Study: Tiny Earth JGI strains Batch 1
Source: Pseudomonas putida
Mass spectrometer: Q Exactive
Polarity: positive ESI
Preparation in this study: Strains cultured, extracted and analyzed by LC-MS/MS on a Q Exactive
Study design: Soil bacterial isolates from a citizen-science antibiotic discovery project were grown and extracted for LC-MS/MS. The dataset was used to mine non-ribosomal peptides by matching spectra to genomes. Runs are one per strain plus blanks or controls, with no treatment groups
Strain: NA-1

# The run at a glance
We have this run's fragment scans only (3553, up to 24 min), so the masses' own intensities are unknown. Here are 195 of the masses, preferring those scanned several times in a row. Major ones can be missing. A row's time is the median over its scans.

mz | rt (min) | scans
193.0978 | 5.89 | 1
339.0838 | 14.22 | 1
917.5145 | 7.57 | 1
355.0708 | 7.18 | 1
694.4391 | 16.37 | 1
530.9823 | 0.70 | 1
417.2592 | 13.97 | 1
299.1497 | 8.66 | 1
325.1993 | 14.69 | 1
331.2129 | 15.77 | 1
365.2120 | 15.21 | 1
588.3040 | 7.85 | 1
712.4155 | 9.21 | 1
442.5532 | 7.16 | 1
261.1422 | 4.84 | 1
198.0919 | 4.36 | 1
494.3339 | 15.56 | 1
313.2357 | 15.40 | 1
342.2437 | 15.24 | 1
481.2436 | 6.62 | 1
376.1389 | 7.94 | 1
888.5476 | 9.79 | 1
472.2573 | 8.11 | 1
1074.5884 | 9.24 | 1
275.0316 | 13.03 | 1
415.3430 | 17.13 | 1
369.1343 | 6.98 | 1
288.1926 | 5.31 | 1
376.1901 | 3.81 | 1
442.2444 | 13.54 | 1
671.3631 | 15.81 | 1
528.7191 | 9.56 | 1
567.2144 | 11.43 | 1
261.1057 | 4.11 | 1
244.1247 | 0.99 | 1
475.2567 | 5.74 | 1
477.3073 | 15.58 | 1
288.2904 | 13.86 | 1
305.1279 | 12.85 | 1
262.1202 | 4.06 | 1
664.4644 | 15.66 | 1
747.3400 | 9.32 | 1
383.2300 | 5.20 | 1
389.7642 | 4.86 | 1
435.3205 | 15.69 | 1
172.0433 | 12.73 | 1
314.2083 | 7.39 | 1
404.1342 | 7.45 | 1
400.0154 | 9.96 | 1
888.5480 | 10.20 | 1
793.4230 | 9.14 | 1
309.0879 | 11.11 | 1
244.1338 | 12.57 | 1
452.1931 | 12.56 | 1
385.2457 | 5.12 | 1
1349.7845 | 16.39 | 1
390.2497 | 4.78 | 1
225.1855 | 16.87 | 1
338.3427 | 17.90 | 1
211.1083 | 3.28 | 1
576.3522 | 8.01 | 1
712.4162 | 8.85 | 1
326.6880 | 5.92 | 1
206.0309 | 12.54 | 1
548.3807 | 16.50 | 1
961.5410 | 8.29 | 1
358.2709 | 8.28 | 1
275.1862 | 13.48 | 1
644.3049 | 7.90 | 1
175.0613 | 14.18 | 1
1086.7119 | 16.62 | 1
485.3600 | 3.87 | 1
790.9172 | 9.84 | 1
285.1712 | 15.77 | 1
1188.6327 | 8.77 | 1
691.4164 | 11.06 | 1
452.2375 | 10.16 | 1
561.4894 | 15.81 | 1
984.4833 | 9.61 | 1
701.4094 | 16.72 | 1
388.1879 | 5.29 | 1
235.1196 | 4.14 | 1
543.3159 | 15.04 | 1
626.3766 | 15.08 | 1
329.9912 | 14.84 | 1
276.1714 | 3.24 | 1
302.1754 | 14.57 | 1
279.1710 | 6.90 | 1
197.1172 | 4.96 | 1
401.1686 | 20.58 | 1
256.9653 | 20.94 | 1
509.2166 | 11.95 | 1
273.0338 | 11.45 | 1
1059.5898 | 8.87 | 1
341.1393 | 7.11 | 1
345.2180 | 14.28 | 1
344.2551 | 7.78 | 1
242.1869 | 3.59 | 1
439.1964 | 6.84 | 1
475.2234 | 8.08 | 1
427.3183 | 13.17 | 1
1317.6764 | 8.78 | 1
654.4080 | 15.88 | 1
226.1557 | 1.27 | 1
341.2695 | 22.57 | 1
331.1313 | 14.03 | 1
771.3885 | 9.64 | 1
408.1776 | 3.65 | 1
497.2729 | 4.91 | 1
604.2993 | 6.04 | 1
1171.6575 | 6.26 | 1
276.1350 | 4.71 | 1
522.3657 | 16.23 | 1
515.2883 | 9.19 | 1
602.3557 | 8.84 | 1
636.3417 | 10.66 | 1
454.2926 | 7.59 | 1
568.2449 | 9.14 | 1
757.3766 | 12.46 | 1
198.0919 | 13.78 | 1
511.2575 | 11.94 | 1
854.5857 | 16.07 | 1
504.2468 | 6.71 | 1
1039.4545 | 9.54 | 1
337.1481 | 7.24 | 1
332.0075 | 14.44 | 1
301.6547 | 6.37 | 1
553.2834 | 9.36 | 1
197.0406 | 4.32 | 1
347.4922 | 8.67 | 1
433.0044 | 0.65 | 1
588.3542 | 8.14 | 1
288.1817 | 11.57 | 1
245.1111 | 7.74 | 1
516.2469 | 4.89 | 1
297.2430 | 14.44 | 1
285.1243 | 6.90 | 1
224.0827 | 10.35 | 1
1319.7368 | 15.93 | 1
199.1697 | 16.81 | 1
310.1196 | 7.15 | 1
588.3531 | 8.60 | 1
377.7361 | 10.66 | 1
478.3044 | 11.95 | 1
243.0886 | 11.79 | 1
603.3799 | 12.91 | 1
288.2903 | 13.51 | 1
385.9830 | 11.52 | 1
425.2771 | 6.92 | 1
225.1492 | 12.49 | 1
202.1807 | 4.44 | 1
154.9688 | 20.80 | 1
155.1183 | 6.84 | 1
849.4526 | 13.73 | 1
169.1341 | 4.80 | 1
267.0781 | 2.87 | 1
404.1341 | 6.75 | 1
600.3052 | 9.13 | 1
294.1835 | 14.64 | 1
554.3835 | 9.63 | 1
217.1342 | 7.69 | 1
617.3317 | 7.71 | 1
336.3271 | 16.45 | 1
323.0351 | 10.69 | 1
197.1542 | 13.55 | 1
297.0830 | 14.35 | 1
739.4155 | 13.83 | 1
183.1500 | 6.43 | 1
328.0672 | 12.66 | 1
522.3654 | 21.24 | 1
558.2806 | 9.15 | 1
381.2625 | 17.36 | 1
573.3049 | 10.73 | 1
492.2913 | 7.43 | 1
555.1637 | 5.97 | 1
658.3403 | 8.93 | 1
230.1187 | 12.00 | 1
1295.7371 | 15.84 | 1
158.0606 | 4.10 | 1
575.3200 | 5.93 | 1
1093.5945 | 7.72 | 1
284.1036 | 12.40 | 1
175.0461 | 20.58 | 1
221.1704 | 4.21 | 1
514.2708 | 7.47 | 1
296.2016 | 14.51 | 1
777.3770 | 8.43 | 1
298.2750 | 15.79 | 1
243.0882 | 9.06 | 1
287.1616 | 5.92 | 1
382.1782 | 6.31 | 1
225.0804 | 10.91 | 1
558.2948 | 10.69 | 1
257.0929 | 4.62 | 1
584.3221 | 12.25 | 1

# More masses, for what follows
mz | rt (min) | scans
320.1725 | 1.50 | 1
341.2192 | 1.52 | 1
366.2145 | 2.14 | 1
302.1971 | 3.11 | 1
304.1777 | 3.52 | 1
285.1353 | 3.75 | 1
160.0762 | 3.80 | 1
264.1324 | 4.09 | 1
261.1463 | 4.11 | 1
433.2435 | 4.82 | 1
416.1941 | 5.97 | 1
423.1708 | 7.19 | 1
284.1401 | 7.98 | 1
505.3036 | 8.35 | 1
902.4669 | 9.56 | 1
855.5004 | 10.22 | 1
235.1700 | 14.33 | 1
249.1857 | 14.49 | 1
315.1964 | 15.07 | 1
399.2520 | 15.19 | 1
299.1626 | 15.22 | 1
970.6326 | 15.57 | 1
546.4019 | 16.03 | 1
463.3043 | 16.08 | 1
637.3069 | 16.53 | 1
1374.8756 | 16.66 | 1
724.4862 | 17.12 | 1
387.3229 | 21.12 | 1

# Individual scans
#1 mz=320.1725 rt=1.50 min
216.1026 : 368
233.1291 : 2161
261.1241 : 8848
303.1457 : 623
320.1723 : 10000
[M+H]+ of C15H21N5O3; a weak lead is N=C(N)NCCCC1NC(=O)C(Cc2ccc(O)cc2)NC1=O or something close to it.
Assigned peaks:
- 216.1026 C13H14NO2+
- 233.1291 C13H17N2O2+
- 261.1241 C14H17N2O3+
- 303.1457 C15H19N4O3+
- 320.1723 C15H22N5O3+ precursor

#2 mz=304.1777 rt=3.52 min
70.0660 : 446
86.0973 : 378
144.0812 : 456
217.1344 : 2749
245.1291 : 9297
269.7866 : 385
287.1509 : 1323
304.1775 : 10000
Likely N=C(N)NCCCC1NC(=O)C(Cc2ccccc2)NC1=O or a close isomer (C15H21N5O2, [M+H]+). Likely class: Carboxylic acids and derivatives.
Assigned peaks:
- 70.0660 C4H8N+
- 86.0973 C5H12N+
- 144.0812 C10H10N+
- 217.1344 C13H17N2O+
- 245.1291 C14H17N2O2+
- 287.1509 C15H19N4O2+
- 304.1775 C15H22N5O2+ precursor

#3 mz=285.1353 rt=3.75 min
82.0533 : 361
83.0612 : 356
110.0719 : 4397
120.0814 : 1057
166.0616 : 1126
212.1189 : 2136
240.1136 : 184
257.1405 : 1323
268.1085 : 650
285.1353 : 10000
Likely CYCLO(-HIS-PHE), O=C1NC(Cc2cnc[nH]2)C(=O)NC1Cc1ccccc1 or a close isomer (C15H16N4O2, [M+H]+). Likely class: Carboxylic acids and derivatives.
Assigned peaks:
- 83.0612 C4H7N2+
- 110.0719 C5H8N3+
- 120.0814 C8H10N+
- 166.0616 C7H8N3O2+
- 212.1189 C13H14N3+
- 240.1136 C14H14N3O+
- 257.1405 C14H17N4O+
- 268.1085 C15H14N3O2+
- 285.1353 C15H17N4O2+ precursor

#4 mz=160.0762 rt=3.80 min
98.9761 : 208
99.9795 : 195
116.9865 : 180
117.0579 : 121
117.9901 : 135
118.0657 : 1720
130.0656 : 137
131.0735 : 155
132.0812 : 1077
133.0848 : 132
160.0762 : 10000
Tentatively Indole-3-acetaldehyde, O=CCc1c[nH]c2ccccc12 (C10H9NO, [M+H]+). Likely class: Indoles and derivatives.
Possible structures for C10H9NO [M+H]+ (probability):
- Indole-3-acetaldehyde, O=CCc1c[nH]c2ccccc12: 0.59
- other: 0.41
Assigned peaks:
- 118.0657 C8H8N+
- 130.0656 C9H8N+
- 132.0812 C9H10N+
- 160.0762 C10H10NO+ precursor

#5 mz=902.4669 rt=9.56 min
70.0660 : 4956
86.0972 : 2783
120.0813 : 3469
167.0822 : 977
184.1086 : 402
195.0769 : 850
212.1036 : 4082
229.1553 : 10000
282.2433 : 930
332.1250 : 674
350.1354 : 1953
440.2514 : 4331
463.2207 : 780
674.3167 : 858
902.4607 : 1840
[M+H]+ of C42H63N9O13; a weak lead is CCC(C)C(NC(=O)C1CCCN1C(=O)C(CC(N)=O)NC(=O)C1CCCN1C(=O)C(NC(=O)C(CC(=O)O)NC(=O)C(CO)NC(=O)C(N)Cc1ccccc1)C(C)CC)C(=O)O or something close to it. Likely class: Peptidomimetics.
Possible structures for C42H63N9O13 [M+H]+ (probability):
- CCC(C)C(NC(=O)C1CCCN1C(=O)C(CC(N)=O)NC(=O)C1CCCN1C(=O)C(NC(=O)C(CC(=O)O)NC(=O)C(CO)NC(=O)C(N)Cc1ccccc1)C(C)CC)C(=O)O: 0.28
- CCC(C)C(NC(=O)C(CC(=O)O)NC(=O)C(CO)NC(=O)C(N)Cc1ccccc1)C(=O)N1CCCC1C(=O)NC(CC(N)=O)C(=O)N1CCCC1C(=O)NC(CC(C)C)C(=O)O (in silico): 0.03
- other: 0.69
Assigned peaks:
- 70.0660 C4H8N+
- 86.0972 C5H12N+
- 120.0813 C8H10N+
- 167.0822 C8H11N2O2+
- 184.1086 C8H14N3O2+
- 195.0769 C9H11N2O3+
- 212.1036 C9H14N3O3+
- 229.1553 C11H21N2O3+
- 282.2433 C17H32NO2+
- 332.1250 C16H18N3O5+
- 350.1354 C16H20N3O6+
- 674.3167 C31H44N7O10+
- 902.4607 C42H64N9O13+ precursor

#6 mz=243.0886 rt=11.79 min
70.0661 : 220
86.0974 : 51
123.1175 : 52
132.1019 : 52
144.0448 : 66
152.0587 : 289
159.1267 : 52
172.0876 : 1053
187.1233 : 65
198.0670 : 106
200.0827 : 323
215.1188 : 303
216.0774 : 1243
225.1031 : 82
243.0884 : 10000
C12H10N4O2, seen as [M+H]+; assigned to lumichrome, Cc1cc2nc3[nH]c(=O)[nH]c(=O)c3nc2cc1C. Likely class: Pteridines and derivatives.
Possible structures for C12H10N4O2 [M+H]+ (probability):
- lumichrome, Cc1cc2nc3[nH]c(=O)[nH]c(=O)c3nc2cc1C: 0.91
- other: 0.09
Assigned peaks:
- 144.0448 C9H6NO+
- 152.0587 C7H8N2O2+•
- 172.0876 C10H10N3+
- 198.0670 C11H8N3O+
- 200.0827 C11H10N3O+
- 216.0774 C11H10N3O2+
- 243.0884 C12H11N4O2+ precursor

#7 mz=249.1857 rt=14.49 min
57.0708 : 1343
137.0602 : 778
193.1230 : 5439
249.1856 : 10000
[M+H]+ of C16H24O2, probably 3',5'-Bis(tert-butyl)-4'-hydroxyacetophenone, CC(=O)c1cc(C(C)(C)C)c(O)c(C(C)(C)C)c1.
Possible structures for C16H24O2 [M+H]+ (probability):
- 3',5'-Bis(tert-butyl)-4'-hydroxyacetophenone, CC(=O)c1cc(C(C)(C)C)c(O)c(C(C)(C)C)c1: 0.76
- 1-(3,5-ditert-butyl-2-hydroxyphenyl)ethanone, CC(=O)c1cc(C(C)(C)C)cc(C(C)(C)C)c1O: 0.03
- 7-tert-butyl-2,2,8-trimethyl-3,4-dihydrochromen-6-ol, Cc1c2c(cc(O)c1C(C)(C)C)CCC(C)(C)O2: 0.03
- other: 0.18
Assigned peaks:
- 57.0708 C4H9+ (piece *C(C)(C)C)
- 137.0602 C8H9O2+
- 193.1230 C12H17O2+ (piece *c1cc(C(C)=O)cc(C(C)(C)C)c1O)
- 249.1856 C16H25O2+ precursor

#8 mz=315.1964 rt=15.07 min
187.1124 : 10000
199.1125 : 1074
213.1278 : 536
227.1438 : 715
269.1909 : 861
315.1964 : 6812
Level 2: 1,4a-dimethyl-9-oxo-7-propan-2-yl-3,4,10,10a-tetrahydro-2H-phenanthrene-1-carboxylic acid | C20H26O3 | [M+H]+ | CC(C)c1ccc2c(c1)C(=O)CC1C(C)(C(=O)O)CCCC21C. (Prenol lipids).
Assigned peaks:
- 187.1124 C13H15O+
- 199.1125 C14H15O+
- 213.1278 C15H17O+
- 227.1438 C16H19O+
- 269.1909 C19H25O+
- 315.1964 C20H27O3+ precursor

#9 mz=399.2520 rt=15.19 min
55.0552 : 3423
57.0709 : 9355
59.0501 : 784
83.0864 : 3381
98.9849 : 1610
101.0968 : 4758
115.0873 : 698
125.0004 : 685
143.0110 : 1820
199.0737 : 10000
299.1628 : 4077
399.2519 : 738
C18H39O7P, seen as [M+H]+; assigned to Tri(butoxyethyl)phosphate, CCCCOCCOP(=O)(OCCOCCCC)OCCOCCCC. Likely class: Organic phosphoric acids and derivatives.
Possible structures for C18H39O7P [M+H]+ (probability):
- Tri(butoxyethyl)phosphate, CCCCOCCOP(=O)(OCCOCCCC)OCCOCCCC: 0.97
- other: 0.03
Assigned peaks:
- 55.0552 C4H7+
- 57.0709 C4H9+ (piece *CCCC)
- 59.0501 C3H7O+
- 83.0864 C6H11+
- 98.9849 H4O4P+
- 101.0968 C6H13O+ (piece *CCOCCCC)
- 125.0004 C2H6O4P+
- 143.0110 C2H8O5P+
- 199.0737 C6H16O5P+
- 299.1628 C12H28O6P+ (piece *OP(=O)(OCCOCCCC)OCCOCCCC)
- 399.2519 C18H40O7P+ precursor

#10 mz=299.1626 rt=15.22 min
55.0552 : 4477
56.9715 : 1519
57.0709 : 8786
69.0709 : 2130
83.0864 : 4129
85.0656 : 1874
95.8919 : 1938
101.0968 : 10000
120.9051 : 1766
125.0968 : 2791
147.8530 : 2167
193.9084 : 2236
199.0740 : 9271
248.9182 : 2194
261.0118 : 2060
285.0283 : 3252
[M+H]+ of C12H27O6P, probably Bis(2-butoxyethyl) hydrogen phosphate, CCCCOCCOP(=O)(O)OCCOCCCC.
Possible structures for C12H27O6P [M+H]+ (probability):
- Bis(2-butoxyethyl) hydrogen phosphate, CCCCOCCOP(=O)(O)OCCOCCCC: 0.77
- other: 0.23
Assigned peaks:
- 55.0552 C4H7+
- 57.0709 C4H9+ (piece *CCCC)
- 69.0709 C5H9+
- 83.0864 C6H11+
- 85.0656 C5H9O+
- 101.0968 C6H13O+ (piece *CCOCCCC)
- 125.0968 C8H13O+
- 199.0740 C6H16O5P+ (piece *OP(=O)(O)OCCOCCCC)

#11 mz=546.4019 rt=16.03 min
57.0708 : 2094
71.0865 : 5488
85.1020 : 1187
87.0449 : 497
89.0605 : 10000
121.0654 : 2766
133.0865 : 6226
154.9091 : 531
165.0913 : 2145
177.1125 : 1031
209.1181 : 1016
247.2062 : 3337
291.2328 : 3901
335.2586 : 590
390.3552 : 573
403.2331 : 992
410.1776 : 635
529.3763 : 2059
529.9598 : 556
Tentatively CCCCCCCCCc1ccc(OCCOCCOCCOCCOCCOCCOCCO)cc1 (C29H52O8, [M+NH4]+). Likely class: Phenol ethers.
Possible structures for C29H52O8 [M+NH4]+ (probability):
- CCCCCCCCCc1ccc(OCCOCCOCCOCCOCCOCCOCCO)cc1: 0.55
- CCCCCCC(C)(C)c1ccc(OCCOCCOCCOCCOCCOCCOCCO)cc1: 0.09
- CCC(C)CCC(CC)c1ccc(OCCOCCOCCOCCOCCOCCOCCO)cc1: 0.04
- other: 0.32
Assigned peaks:
- 57.0708 C4H9+
- 71.0865 C5H11+
- 85.1020 C6H13+
- 87.0449 C4H7O2+
- 121.0654 C8H9O+
- 165.0913 C10H13O2+
- 209.1181 C12H17O3+
- 247.2062 C17H27O+
- 291.2328 C19H31O2+
- 403.2331 C20H35O8+
- 529.3763 C29H53O8+

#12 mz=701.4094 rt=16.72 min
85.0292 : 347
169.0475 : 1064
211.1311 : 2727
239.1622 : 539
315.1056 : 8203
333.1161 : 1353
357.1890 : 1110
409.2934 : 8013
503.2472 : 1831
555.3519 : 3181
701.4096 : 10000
[M+Na]+ of C34H62O13; a weak lead is CCCCCCCCCC(CC(=O)O)OC(=O)CC(CCCCCCC)OC1OC(C)C(O)C(O)C1OC1OC(C)C(O)C(O)C1O or something close to it. Likely class: Fatty Acyls.
Possible structures for C34H62O13 [M+Na]+ (probability):
- CCCCCCCCCC(CC(=O)O)OC(=O)CC(CCCCCCC)OC1OC(C)C(O)C(O)C1OC1OC(C)C(O)C(O)C1O: 0.38
- other: 0.62
Assigned peaks:
- 85.0292 C4H5O2+
- 169.0475 C6H10NaO4+
- 211.1311 C10H20NaO3+
- 239.1622 C12H24NaO3+
- 315.1056 C12H20NaO8+
- 333.1161 C12H22NaO9+
- 357.1890 C16H30NaO7+
- 409.2934 C22H42NaO5+
- 503.2472 C22H40NaO11+
- 555.3519 C28H52NaO9+
- 701.4096 C34H62NaO13+ precursor

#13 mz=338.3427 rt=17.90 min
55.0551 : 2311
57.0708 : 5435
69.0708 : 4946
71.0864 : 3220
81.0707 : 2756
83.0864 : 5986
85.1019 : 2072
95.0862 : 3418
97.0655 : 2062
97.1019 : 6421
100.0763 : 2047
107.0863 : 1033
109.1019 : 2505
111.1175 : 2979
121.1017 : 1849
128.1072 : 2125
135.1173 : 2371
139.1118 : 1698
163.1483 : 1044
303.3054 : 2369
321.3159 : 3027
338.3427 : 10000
Probably FA 22:1 amide, C22H43NO, as [M+H]+.
Assigned peaks:
- 55.0551 C4H7+
- 57.0708 C4H9+
- 69.0708 C5H9+
- 71.0864 C5H11+
- 81.0707 C6H9+
- 83.0864 C6H11+
- 85.1019 C6H13+
- 95.0862 C7H11+
- 97.0655 C6H9O+
- 97.1019 C7H13+
- 100.0763 C5H10NO+
- 107.0863 C8H11+
- 109.1019 C8H13+
- 111.1175 C8H15+
- 121.1017 C9H13+
- 128.1072 C7H14NO+
- 135.1173 C10H15+
- 139.1118 C9H15O+
- 163.1483 C12H19+
- 303.3054 C22H39+
- 321.3159 C22H41O+
- 338.3427 C22H44NO+ precursor

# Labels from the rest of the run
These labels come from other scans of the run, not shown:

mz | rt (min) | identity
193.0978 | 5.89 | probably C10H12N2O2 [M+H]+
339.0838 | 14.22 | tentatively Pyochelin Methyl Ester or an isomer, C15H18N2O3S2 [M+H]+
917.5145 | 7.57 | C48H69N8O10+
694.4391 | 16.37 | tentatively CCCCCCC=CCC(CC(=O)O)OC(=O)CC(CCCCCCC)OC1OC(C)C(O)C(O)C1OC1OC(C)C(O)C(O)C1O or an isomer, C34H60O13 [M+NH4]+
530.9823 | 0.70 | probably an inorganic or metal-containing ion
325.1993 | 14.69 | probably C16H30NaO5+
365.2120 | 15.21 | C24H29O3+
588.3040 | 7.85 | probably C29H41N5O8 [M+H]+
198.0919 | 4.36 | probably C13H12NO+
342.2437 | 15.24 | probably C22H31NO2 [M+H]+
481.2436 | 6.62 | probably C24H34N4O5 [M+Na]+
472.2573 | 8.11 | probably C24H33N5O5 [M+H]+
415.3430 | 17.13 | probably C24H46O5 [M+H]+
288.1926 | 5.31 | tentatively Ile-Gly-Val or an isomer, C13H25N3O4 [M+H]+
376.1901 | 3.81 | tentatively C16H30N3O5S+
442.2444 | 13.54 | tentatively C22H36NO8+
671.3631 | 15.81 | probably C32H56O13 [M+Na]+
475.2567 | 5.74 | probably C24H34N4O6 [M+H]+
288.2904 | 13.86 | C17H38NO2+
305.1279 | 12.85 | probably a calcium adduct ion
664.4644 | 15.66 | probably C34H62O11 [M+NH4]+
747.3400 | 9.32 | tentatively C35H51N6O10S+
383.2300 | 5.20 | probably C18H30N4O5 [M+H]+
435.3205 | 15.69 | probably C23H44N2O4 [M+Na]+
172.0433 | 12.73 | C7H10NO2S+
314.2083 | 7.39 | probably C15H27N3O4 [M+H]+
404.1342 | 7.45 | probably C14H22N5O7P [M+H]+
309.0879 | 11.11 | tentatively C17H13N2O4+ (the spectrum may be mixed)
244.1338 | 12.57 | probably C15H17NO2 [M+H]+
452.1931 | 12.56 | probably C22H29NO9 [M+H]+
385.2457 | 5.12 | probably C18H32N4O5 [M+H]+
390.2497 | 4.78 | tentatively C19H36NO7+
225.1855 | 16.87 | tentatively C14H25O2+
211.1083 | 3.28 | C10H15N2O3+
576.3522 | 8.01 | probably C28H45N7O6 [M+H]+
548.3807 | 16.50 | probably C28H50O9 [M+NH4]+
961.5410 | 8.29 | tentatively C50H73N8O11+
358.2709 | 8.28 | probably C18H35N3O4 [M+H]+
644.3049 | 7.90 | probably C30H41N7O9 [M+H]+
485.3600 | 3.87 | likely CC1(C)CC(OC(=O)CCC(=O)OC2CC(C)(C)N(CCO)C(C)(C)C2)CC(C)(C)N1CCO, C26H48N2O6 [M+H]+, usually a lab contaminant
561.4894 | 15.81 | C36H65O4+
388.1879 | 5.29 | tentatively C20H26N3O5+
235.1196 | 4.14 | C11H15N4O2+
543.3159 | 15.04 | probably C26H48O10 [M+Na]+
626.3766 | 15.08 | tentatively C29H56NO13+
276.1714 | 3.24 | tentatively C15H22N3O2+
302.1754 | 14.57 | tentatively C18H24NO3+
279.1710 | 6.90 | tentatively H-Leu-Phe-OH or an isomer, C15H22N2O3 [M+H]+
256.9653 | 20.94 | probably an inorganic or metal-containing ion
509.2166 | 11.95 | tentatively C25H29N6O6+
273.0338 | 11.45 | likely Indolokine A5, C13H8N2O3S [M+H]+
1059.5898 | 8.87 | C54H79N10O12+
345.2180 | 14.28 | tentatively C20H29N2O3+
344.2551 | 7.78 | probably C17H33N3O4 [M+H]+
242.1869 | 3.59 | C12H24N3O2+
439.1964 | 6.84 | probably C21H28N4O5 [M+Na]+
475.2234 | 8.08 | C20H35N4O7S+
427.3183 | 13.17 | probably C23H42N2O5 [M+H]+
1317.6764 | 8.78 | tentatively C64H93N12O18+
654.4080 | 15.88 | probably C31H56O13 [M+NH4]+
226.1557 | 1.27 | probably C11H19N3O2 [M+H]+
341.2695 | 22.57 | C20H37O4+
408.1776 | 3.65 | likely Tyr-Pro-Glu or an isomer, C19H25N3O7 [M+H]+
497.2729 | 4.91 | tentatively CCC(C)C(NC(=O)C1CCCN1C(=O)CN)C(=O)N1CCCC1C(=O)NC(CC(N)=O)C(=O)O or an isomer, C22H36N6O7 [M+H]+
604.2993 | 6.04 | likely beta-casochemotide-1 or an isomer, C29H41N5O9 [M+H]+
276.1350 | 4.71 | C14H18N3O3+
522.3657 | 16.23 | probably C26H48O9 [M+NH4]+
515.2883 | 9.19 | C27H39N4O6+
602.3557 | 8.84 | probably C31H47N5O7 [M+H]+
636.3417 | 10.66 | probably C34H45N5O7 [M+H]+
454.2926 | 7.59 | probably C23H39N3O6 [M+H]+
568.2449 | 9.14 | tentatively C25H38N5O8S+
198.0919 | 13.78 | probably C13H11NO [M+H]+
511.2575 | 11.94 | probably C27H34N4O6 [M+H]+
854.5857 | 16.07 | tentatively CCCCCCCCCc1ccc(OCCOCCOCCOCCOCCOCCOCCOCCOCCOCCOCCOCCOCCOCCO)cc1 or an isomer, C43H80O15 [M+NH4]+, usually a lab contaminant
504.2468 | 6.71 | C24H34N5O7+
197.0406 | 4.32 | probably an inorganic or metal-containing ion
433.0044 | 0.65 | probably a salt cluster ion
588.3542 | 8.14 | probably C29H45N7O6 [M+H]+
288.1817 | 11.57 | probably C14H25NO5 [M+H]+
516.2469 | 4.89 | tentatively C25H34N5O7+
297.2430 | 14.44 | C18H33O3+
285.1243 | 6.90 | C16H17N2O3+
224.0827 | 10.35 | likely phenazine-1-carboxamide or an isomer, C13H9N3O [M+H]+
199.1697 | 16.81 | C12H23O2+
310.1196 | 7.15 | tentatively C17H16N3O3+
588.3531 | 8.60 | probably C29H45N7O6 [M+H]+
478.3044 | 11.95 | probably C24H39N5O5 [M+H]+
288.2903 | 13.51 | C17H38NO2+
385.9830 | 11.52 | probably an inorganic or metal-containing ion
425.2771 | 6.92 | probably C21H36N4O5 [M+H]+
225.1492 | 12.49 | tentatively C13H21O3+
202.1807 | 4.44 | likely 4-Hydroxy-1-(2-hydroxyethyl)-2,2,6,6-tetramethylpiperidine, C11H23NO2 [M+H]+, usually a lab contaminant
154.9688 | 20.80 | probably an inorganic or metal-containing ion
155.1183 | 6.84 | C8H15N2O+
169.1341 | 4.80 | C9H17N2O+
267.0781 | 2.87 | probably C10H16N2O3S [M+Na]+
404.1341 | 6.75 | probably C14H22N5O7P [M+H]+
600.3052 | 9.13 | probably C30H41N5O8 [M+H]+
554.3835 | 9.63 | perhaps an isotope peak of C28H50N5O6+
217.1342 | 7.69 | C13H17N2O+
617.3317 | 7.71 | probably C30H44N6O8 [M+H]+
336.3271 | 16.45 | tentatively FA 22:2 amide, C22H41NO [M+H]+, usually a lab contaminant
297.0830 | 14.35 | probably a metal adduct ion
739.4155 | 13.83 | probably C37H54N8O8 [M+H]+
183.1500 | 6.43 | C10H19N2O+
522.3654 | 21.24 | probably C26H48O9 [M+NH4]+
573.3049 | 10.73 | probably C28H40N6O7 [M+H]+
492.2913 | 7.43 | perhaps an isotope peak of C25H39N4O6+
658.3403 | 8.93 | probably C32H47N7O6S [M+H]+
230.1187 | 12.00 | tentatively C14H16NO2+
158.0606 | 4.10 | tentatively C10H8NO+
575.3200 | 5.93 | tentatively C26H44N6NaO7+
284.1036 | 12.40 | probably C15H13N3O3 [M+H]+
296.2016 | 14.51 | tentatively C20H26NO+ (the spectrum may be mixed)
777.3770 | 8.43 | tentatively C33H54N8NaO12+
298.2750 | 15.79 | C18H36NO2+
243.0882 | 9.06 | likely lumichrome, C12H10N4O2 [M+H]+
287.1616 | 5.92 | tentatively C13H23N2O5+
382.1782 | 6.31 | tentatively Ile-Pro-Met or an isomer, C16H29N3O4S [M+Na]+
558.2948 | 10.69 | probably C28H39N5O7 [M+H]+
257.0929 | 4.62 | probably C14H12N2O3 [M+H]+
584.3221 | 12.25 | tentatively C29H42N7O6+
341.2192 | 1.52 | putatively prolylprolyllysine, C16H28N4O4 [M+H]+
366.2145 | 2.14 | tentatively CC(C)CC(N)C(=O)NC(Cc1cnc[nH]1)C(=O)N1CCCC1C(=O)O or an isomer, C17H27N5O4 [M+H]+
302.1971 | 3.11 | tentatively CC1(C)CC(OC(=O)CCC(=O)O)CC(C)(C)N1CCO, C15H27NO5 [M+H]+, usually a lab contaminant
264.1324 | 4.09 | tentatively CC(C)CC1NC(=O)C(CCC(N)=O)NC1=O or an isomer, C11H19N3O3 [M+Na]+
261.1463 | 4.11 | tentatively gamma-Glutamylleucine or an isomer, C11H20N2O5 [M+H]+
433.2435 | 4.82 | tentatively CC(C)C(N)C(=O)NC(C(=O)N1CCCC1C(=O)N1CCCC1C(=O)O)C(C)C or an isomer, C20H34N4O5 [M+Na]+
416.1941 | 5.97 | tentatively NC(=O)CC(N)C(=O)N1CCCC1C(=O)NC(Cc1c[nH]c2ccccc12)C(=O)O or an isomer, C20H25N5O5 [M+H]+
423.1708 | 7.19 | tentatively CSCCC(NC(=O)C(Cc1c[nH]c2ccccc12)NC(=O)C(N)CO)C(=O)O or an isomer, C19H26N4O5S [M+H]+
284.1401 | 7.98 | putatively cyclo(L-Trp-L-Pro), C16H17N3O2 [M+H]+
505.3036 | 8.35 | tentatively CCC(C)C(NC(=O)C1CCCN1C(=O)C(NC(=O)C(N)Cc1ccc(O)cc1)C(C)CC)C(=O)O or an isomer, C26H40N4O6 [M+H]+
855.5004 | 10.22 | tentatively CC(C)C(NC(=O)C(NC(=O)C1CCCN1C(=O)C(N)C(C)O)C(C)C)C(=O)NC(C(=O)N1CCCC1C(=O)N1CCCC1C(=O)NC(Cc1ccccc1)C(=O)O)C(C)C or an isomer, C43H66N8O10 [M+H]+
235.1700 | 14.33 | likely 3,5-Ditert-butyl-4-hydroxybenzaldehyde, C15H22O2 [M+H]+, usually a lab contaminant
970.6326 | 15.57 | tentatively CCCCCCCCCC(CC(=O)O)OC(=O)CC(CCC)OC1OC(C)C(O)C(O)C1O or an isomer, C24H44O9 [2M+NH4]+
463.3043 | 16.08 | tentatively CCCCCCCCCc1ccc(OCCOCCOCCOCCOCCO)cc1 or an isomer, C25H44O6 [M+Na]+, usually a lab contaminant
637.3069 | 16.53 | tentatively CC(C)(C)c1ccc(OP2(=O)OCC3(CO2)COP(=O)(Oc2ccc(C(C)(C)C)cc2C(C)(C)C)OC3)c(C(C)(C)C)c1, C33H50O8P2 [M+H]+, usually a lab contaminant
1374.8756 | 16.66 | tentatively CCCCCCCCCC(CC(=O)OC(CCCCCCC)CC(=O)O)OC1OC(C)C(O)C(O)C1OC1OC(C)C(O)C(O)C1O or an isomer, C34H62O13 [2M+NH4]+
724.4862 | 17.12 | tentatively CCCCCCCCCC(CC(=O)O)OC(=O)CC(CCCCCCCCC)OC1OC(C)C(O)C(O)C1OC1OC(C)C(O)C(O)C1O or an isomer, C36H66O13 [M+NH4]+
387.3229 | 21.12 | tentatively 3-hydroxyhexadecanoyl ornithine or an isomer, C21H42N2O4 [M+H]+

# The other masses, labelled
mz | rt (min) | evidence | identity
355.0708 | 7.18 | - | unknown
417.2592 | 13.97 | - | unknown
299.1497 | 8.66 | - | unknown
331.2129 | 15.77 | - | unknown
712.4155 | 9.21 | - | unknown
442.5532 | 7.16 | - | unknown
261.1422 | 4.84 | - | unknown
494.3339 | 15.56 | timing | probably [M+NH4]+ of the molecule that gives 970.6326 (C24H44O9)
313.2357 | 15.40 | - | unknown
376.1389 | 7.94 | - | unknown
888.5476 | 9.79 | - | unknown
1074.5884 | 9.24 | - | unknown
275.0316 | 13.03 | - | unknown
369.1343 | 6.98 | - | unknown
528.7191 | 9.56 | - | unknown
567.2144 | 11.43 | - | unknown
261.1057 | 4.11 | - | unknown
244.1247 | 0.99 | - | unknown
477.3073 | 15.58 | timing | probably [M+H]+ of the molecule that gives 970.6326 (C24H44O9)
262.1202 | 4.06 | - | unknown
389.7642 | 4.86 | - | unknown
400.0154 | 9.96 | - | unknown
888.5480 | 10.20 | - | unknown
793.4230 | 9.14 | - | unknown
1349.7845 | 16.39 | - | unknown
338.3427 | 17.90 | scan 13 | likely FA 22:1 amide, C22H43NO [M+H]+, usually a lab contaminant
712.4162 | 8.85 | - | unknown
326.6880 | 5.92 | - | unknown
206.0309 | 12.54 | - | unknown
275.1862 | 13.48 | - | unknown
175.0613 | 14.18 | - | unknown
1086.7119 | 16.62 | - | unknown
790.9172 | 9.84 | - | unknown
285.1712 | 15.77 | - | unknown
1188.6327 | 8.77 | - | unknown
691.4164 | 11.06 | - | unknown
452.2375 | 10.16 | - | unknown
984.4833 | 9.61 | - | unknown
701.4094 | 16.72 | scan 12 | tentatively CCCCCCCCCC(CC(=O)O)OC(=O)CC(CCCCCCC)OC1OC(C)C(O)C(O)C1OC1OC(C)C(O)C(O)C1O or an isomer, C34H62O13 [M+Na]+
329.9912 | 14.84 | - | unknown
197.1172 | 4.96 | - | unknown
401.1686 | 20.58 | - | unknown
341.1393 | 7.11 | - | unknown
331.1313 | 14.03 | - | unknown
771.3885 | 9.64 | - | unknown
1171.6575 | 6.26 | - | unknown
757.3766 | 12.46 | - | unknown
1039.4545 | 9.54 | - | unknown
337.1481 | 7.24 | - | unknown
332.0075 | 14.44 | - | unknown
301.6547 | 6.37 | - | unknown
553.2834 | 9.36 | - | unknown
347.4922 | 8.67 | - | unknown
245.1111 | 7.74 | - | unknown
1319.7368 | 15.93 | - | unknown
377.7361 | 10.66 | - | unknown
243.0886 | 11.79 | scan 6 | lumichrome, C12H10N4O2 [M+H]+
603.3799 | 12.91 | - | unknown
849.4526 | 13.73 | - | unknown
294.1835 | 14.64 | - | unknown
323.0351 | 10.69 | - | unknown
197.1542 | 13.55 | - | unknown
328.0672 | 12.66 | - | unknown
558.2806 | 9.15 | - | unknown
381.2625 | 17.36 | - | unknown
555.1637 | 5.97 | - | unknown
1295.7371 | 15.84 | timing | probably [2M+Na]+ of the molecule that gives 654.4080 (C31H56O13)
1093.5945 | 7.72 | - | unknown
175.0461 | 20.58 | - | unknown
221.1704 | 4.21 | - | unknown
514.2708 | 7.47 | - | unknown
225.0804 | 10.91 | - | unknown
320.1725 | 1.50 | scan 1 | tentatively N=C(N)NCCCC1NC(=O)C(Cc2ccc(O)cc2)NC1=O or an isomer, C15H21N5O3 [M+H]+
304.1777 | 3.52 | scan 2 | likely N=C(N)NCCCC1NC(=O)C(Cc2ccccc2)NC1=O or an isomer, C15H21N5O2 [M+H]+
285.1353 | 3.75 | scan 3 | likely CYCLO(-HIS-PHE) or an isomer, C15H16N4O2 [M+H]+
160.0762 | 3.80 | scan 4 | tentatively Indole-3-acetaldehyde, C10H9NO [M+H]+
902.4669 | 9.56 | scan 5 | tentatively CCC(C)C(NC(=O)C1CCCN1C(=O)C(CC(N)=O)NC(=O)C1CCCN1C(=O)C(NC(=O)C(CC(=O)O)NC(=O)C(CO)NC(=O)C(N)Cc1ccccc1)C(C)CC)C(=O)O or an isomer, C42H63N9O13 [M+H]+
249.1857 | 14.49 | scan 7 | likely 3',5'-Bis(tert-butyl)-4'-hydroxyacetophenone, C16H24O2 [M+H]+, usually a lab contaminant
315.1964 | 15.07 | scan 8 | putatively 1,4a-dimethyl-9-oxo-7-propan-2-yl-3,4,10,10a-tetrahydro-2H-phenanthrene-1-carboxylic acid, C20H26O3 [M+H]+
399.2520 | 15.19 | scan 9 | Tri(butoxyethyl)phosphate, C18H39O7P [M+H]+, usually a lab contaminant
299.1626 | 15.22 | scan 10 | likely Bis(2-butoxyethyl) hydrogen phosphate, C12H27O6P [M+H]+, usually a lab contaminant
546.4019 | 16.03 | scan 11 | tentatively CCCCCCCCCc1ccc(OCCOCCOCCOCCOCCOCCOCCO)cc1, C29H52O8 [M+NH4]+, usually a lab contaminant

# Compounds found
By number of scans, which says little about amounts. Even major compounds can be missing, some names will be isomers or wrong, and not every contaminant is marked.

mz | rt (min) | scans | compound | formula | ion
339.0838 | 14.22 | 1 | tentatively Pyochelin Methyl Ester or an isomer | C15H18N2O3S2 | [M+H]+
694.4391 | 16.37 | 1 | tentatively CCCCCCC=CCC(CC(=O)O)OC(=O)CC(CCCCCCC)OC1OC(C)C(O)C(O)C1OC1OC(C)C(O)C(O)C1O or an isomer | C34H60O13 | [M+NH4]+
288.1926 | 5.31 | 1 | tentatively Ile-Gly-Val or an isomer | C13H25N3O4 | [M+H]+
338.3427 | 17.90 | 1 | likely FA 22:1 amide, usually a lab contaminant | C22H43NO | [M+H]+
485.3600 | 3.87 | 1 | likely CC1(C)CC(OC(=O)CCC(=O)OC2CC(C)(C)N(CCO)C(C)(C)C2)CC(C)(C)N1CCO, usually a lab contaminant | C26H48N2O6 | [M+H]+
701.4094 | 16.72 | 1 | tentatively CCCCCCCCCC(CC(=O)O)OC(=O)CC(CCCCCCC)OC1OC(C)C(O)C(O)C1OC1OC(C)C(O)C(O)C1O or an isomer | C34H62O13 | [M+Na]+
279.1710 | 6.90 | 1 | tentatively H-Leu-Phe-OH or an isomer | C15H22N2O3 | [M+H]+
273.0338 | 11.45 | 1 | likely Indolokine A5 | C13H8N2O3S | [M+H]+
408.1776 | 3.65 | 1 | likely Tyr-Pro-Glu or an isomer | C19H25N3O7 | [M+H]+
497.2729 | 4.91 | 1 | tentatively CCC(C)C(NC(=O)C1CCCN1C(=O)CN)C(=O)N1CCCC1C(=O)NC(CC(N)=O)C(=O)O or an isomer | C22H36N6O7 | [M+H]+
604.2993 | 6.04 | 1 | likely beta-casochemotide-1 or an isomer | C29H41N5O9 | [M+H]+
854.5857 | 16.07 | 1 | tentatively CCCCCCCCCc1ccc(OCCOCCOCCOCCOCCOCCOCCOCCOCCOCCOCCOCCOCCOCCO)cc1 or an isomer, usually a lab contaminant | C43H80O15 | [M+NH4]+
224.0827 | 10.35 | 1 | likely phenazine-1-carboxamide or an isomer | C13H9N3O | [M+H]+
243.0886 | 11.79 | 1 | lumichrome | C12H10N4O2 | [M+H]+
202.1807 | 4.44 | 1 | likely 4-Hydroxy-1-(2-hydroxyethyl)-2,2,6,6-tetramethylpiperidine, usually a lab contaminant | C11H23NO2 | [M+H]+
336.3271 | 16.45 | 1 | tentatively FA 22:2 amide, usually a lab contaminant | C22H41NO | [M+H]+
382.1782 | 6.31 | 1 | tentatively Ile-Pro-Met or an isomer | C16H29N3O4S | [M+Na]+
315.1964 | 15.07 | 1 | putatively 1,4a-dimethyl-9-oxo-7-propan-2-yl-3,4,10,10a-tetrahydro-2H-phenanthrene-1-carboxylic acid | C20H26O3 | [M+H]+
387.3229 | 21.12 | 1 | tentatively 3-hydroxyhexadecanoyl ornithine or an isomer | C21H42N2O4 | [M+H]+
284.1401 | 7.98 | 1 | putatively cyclo(L-Trp-L-Pro) | C16H17N3O2 | [M+H]+
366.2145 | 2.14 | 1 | tentatively CC(C)CC(N)C(=O)NC(Cc1cnc[nH]1)C(=O)N1CCCC1C(=O)O or an isomer | C17H27N5O4 | [M+H]+
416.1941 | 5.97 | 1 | tentatively NC(=O)CC(N)C(=O)N1CCCC1C(=O)NC(Cc1c[nH]c2ccccc12)C(=O)O or an isomer | C20H25N5O5 | [M+H]+
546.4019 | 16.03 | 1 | tentatively CCCCCCCCCc1ccc(OCCOCCOCCOCCOCCOCCOCCO)cc1, usually a lab contaminant | C29H52O8 | [M+NH4]+
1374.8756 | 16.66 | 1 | tentatively CCCCCCCCCC(CC(=O)OC(CCCCCCC)CC(=O)O)OC1OC(C)C(O)C(O)C1OC1OC(C)C(O)C(O)C1O or an isomer | C34H62O13 | [2M+NH4]+
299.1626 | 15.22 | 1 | likely Bis(2-butoxyethyl) hydrogen phosphate, usually a lab contaminant | C12H27O6P | [M+H]+
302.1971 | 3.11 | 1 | tentatively CC1(C)CC(OC(=O)CCC(=O)O)CC(C)(C)N1CCO, usually a lab contaminant | C15H27NO5 | [M+H]+
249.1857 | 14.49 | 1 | likely 3',5'-Bis(tert-butyl)-4'-hydroxyacetophenone, usually a lab contaminant | C16H24O2 | [M+H]+
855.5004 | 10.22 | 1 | tentatively CC(C)C(NC(=O)C(NC(=O)C1CCCN1C(=O)C(N)C(C)O)C(C)C)C(=O)NC(C(=O)N1CCCC1C(=O)N1CCCC1C(=O)NC(Cc1ccccc1)C(=O)O)C(C)C or an isomer | C43H66N8O10 | [M+H]+
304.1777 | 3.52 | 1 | likely N=C(N)NCCCC1NC(=O)C(Cc2ccccc2)NC1=O or an isomer | C15H21N5O2 | [M+H]+
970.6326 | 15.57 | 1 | tentatively CCCCCCCCCC(CC(=O)O)OC(=O)CC(CCC)OC1OC(C)C(O)C(O)C1O or an isomer | C24H44O9 | [2M+NH4]+
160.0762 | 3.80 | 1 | tentatively Indole-3-acetaldehyde | C10H9NO | [M+H]+
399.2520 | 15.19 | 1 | Tri(butoxyethyl)phosphate, usually a lab contaminant | C18H39O7P | [M+H]+
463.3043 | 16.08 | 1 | tentatively CCCCCCCCCc1ccc(OCCOCCOCCOCCOCCO)cc1 or an isomer, usually a lab contaminant | C25H44O6 | [M+Na]+
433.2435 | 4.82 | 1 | tentatively CC(C)C(N)C(=O)NC(C(=O)N1CCCC1C(=O)N1CCCC1C(=O)O)C(C)C or an isomer | C20H34N4O5 | [M+Na]+
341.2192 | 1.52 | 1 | putatively prolylprolyllysine | C16H28N4O4 | [M+H]+
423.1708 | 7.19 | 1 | tentatively CSCCC(NC(=O)C(Cc1c[nH]c2ccccc12)NC(=O)C(N)CO)C(=O)O or an isomer | C19H26N4O5S | [M+H]+
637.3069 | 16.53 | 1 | tentatively CC(C)(C)c1ccc(OP2(=O)OCC3(CO2)COP(=O)(Oc2ccc(C(C)(C)C)cc2C(C)(C)C)OC3)c(C(C)(C)C)c1, usually a lab contaminant | C33H50O8P2 | [M+H]+
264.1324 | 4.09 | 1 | tentatively CC(C)CC1NC(=O)C(CCC(N)=O)NC1=O or an isomer | C11H19N3O3 | [M+Na]+
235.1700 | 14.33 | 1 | likely 3,5-Ditert-butyl-4-hydroxybenzaldehyde, usually a lab contaminant | C15H22O2 | [M+H]+
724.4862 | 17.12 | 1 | tentatively CCCCCCCCCC(CC(=O)O)OC(=O)CC(CCCCCCCCC)OC1OC(C)C(O)C(O)C1OC1OC(C)C(O)C(O)C1O or an isomer | C36H66O13 | [M+NH4]+
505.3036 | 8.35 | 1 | tentatively CCC(C)C(NC(=O)C1CCCN1C(=O)C(NC(=O)C(N)Cc1ccc(O)cc1)C(C)CC)C(=O)O or an isomer | C26H40N4O6 | [M+H]+
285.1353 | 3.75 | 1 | likely CYCLO(-HIS-PHE) or an isomer | C15H16N4O2 | [M+H]+
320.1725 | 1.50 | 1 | tentatively N=C(N)NCCCC1NC(=O)C(Cc2ccc(O)cc2)NC1=O or an isomer | C15H21N5O3 | [M+H]+
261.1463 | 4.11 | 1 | tentatively gamma-Glutamylleucine or an isomer | C11H20N2O5 | [M+H]+
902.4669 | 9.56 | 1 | tentatively CCC(C)C(NC(=O)C1CCCN1C(=O)C(CC(N)=O)NC(=O)C1CCCN1C(=O)C(NC(=O)C(CC(=O)O)NC(=O)C(CO)NC(=O)C(N)Cc1ccccc1)C(C)CC)C(=O)O or an isomer | C42H63N9O13 | [M+H]+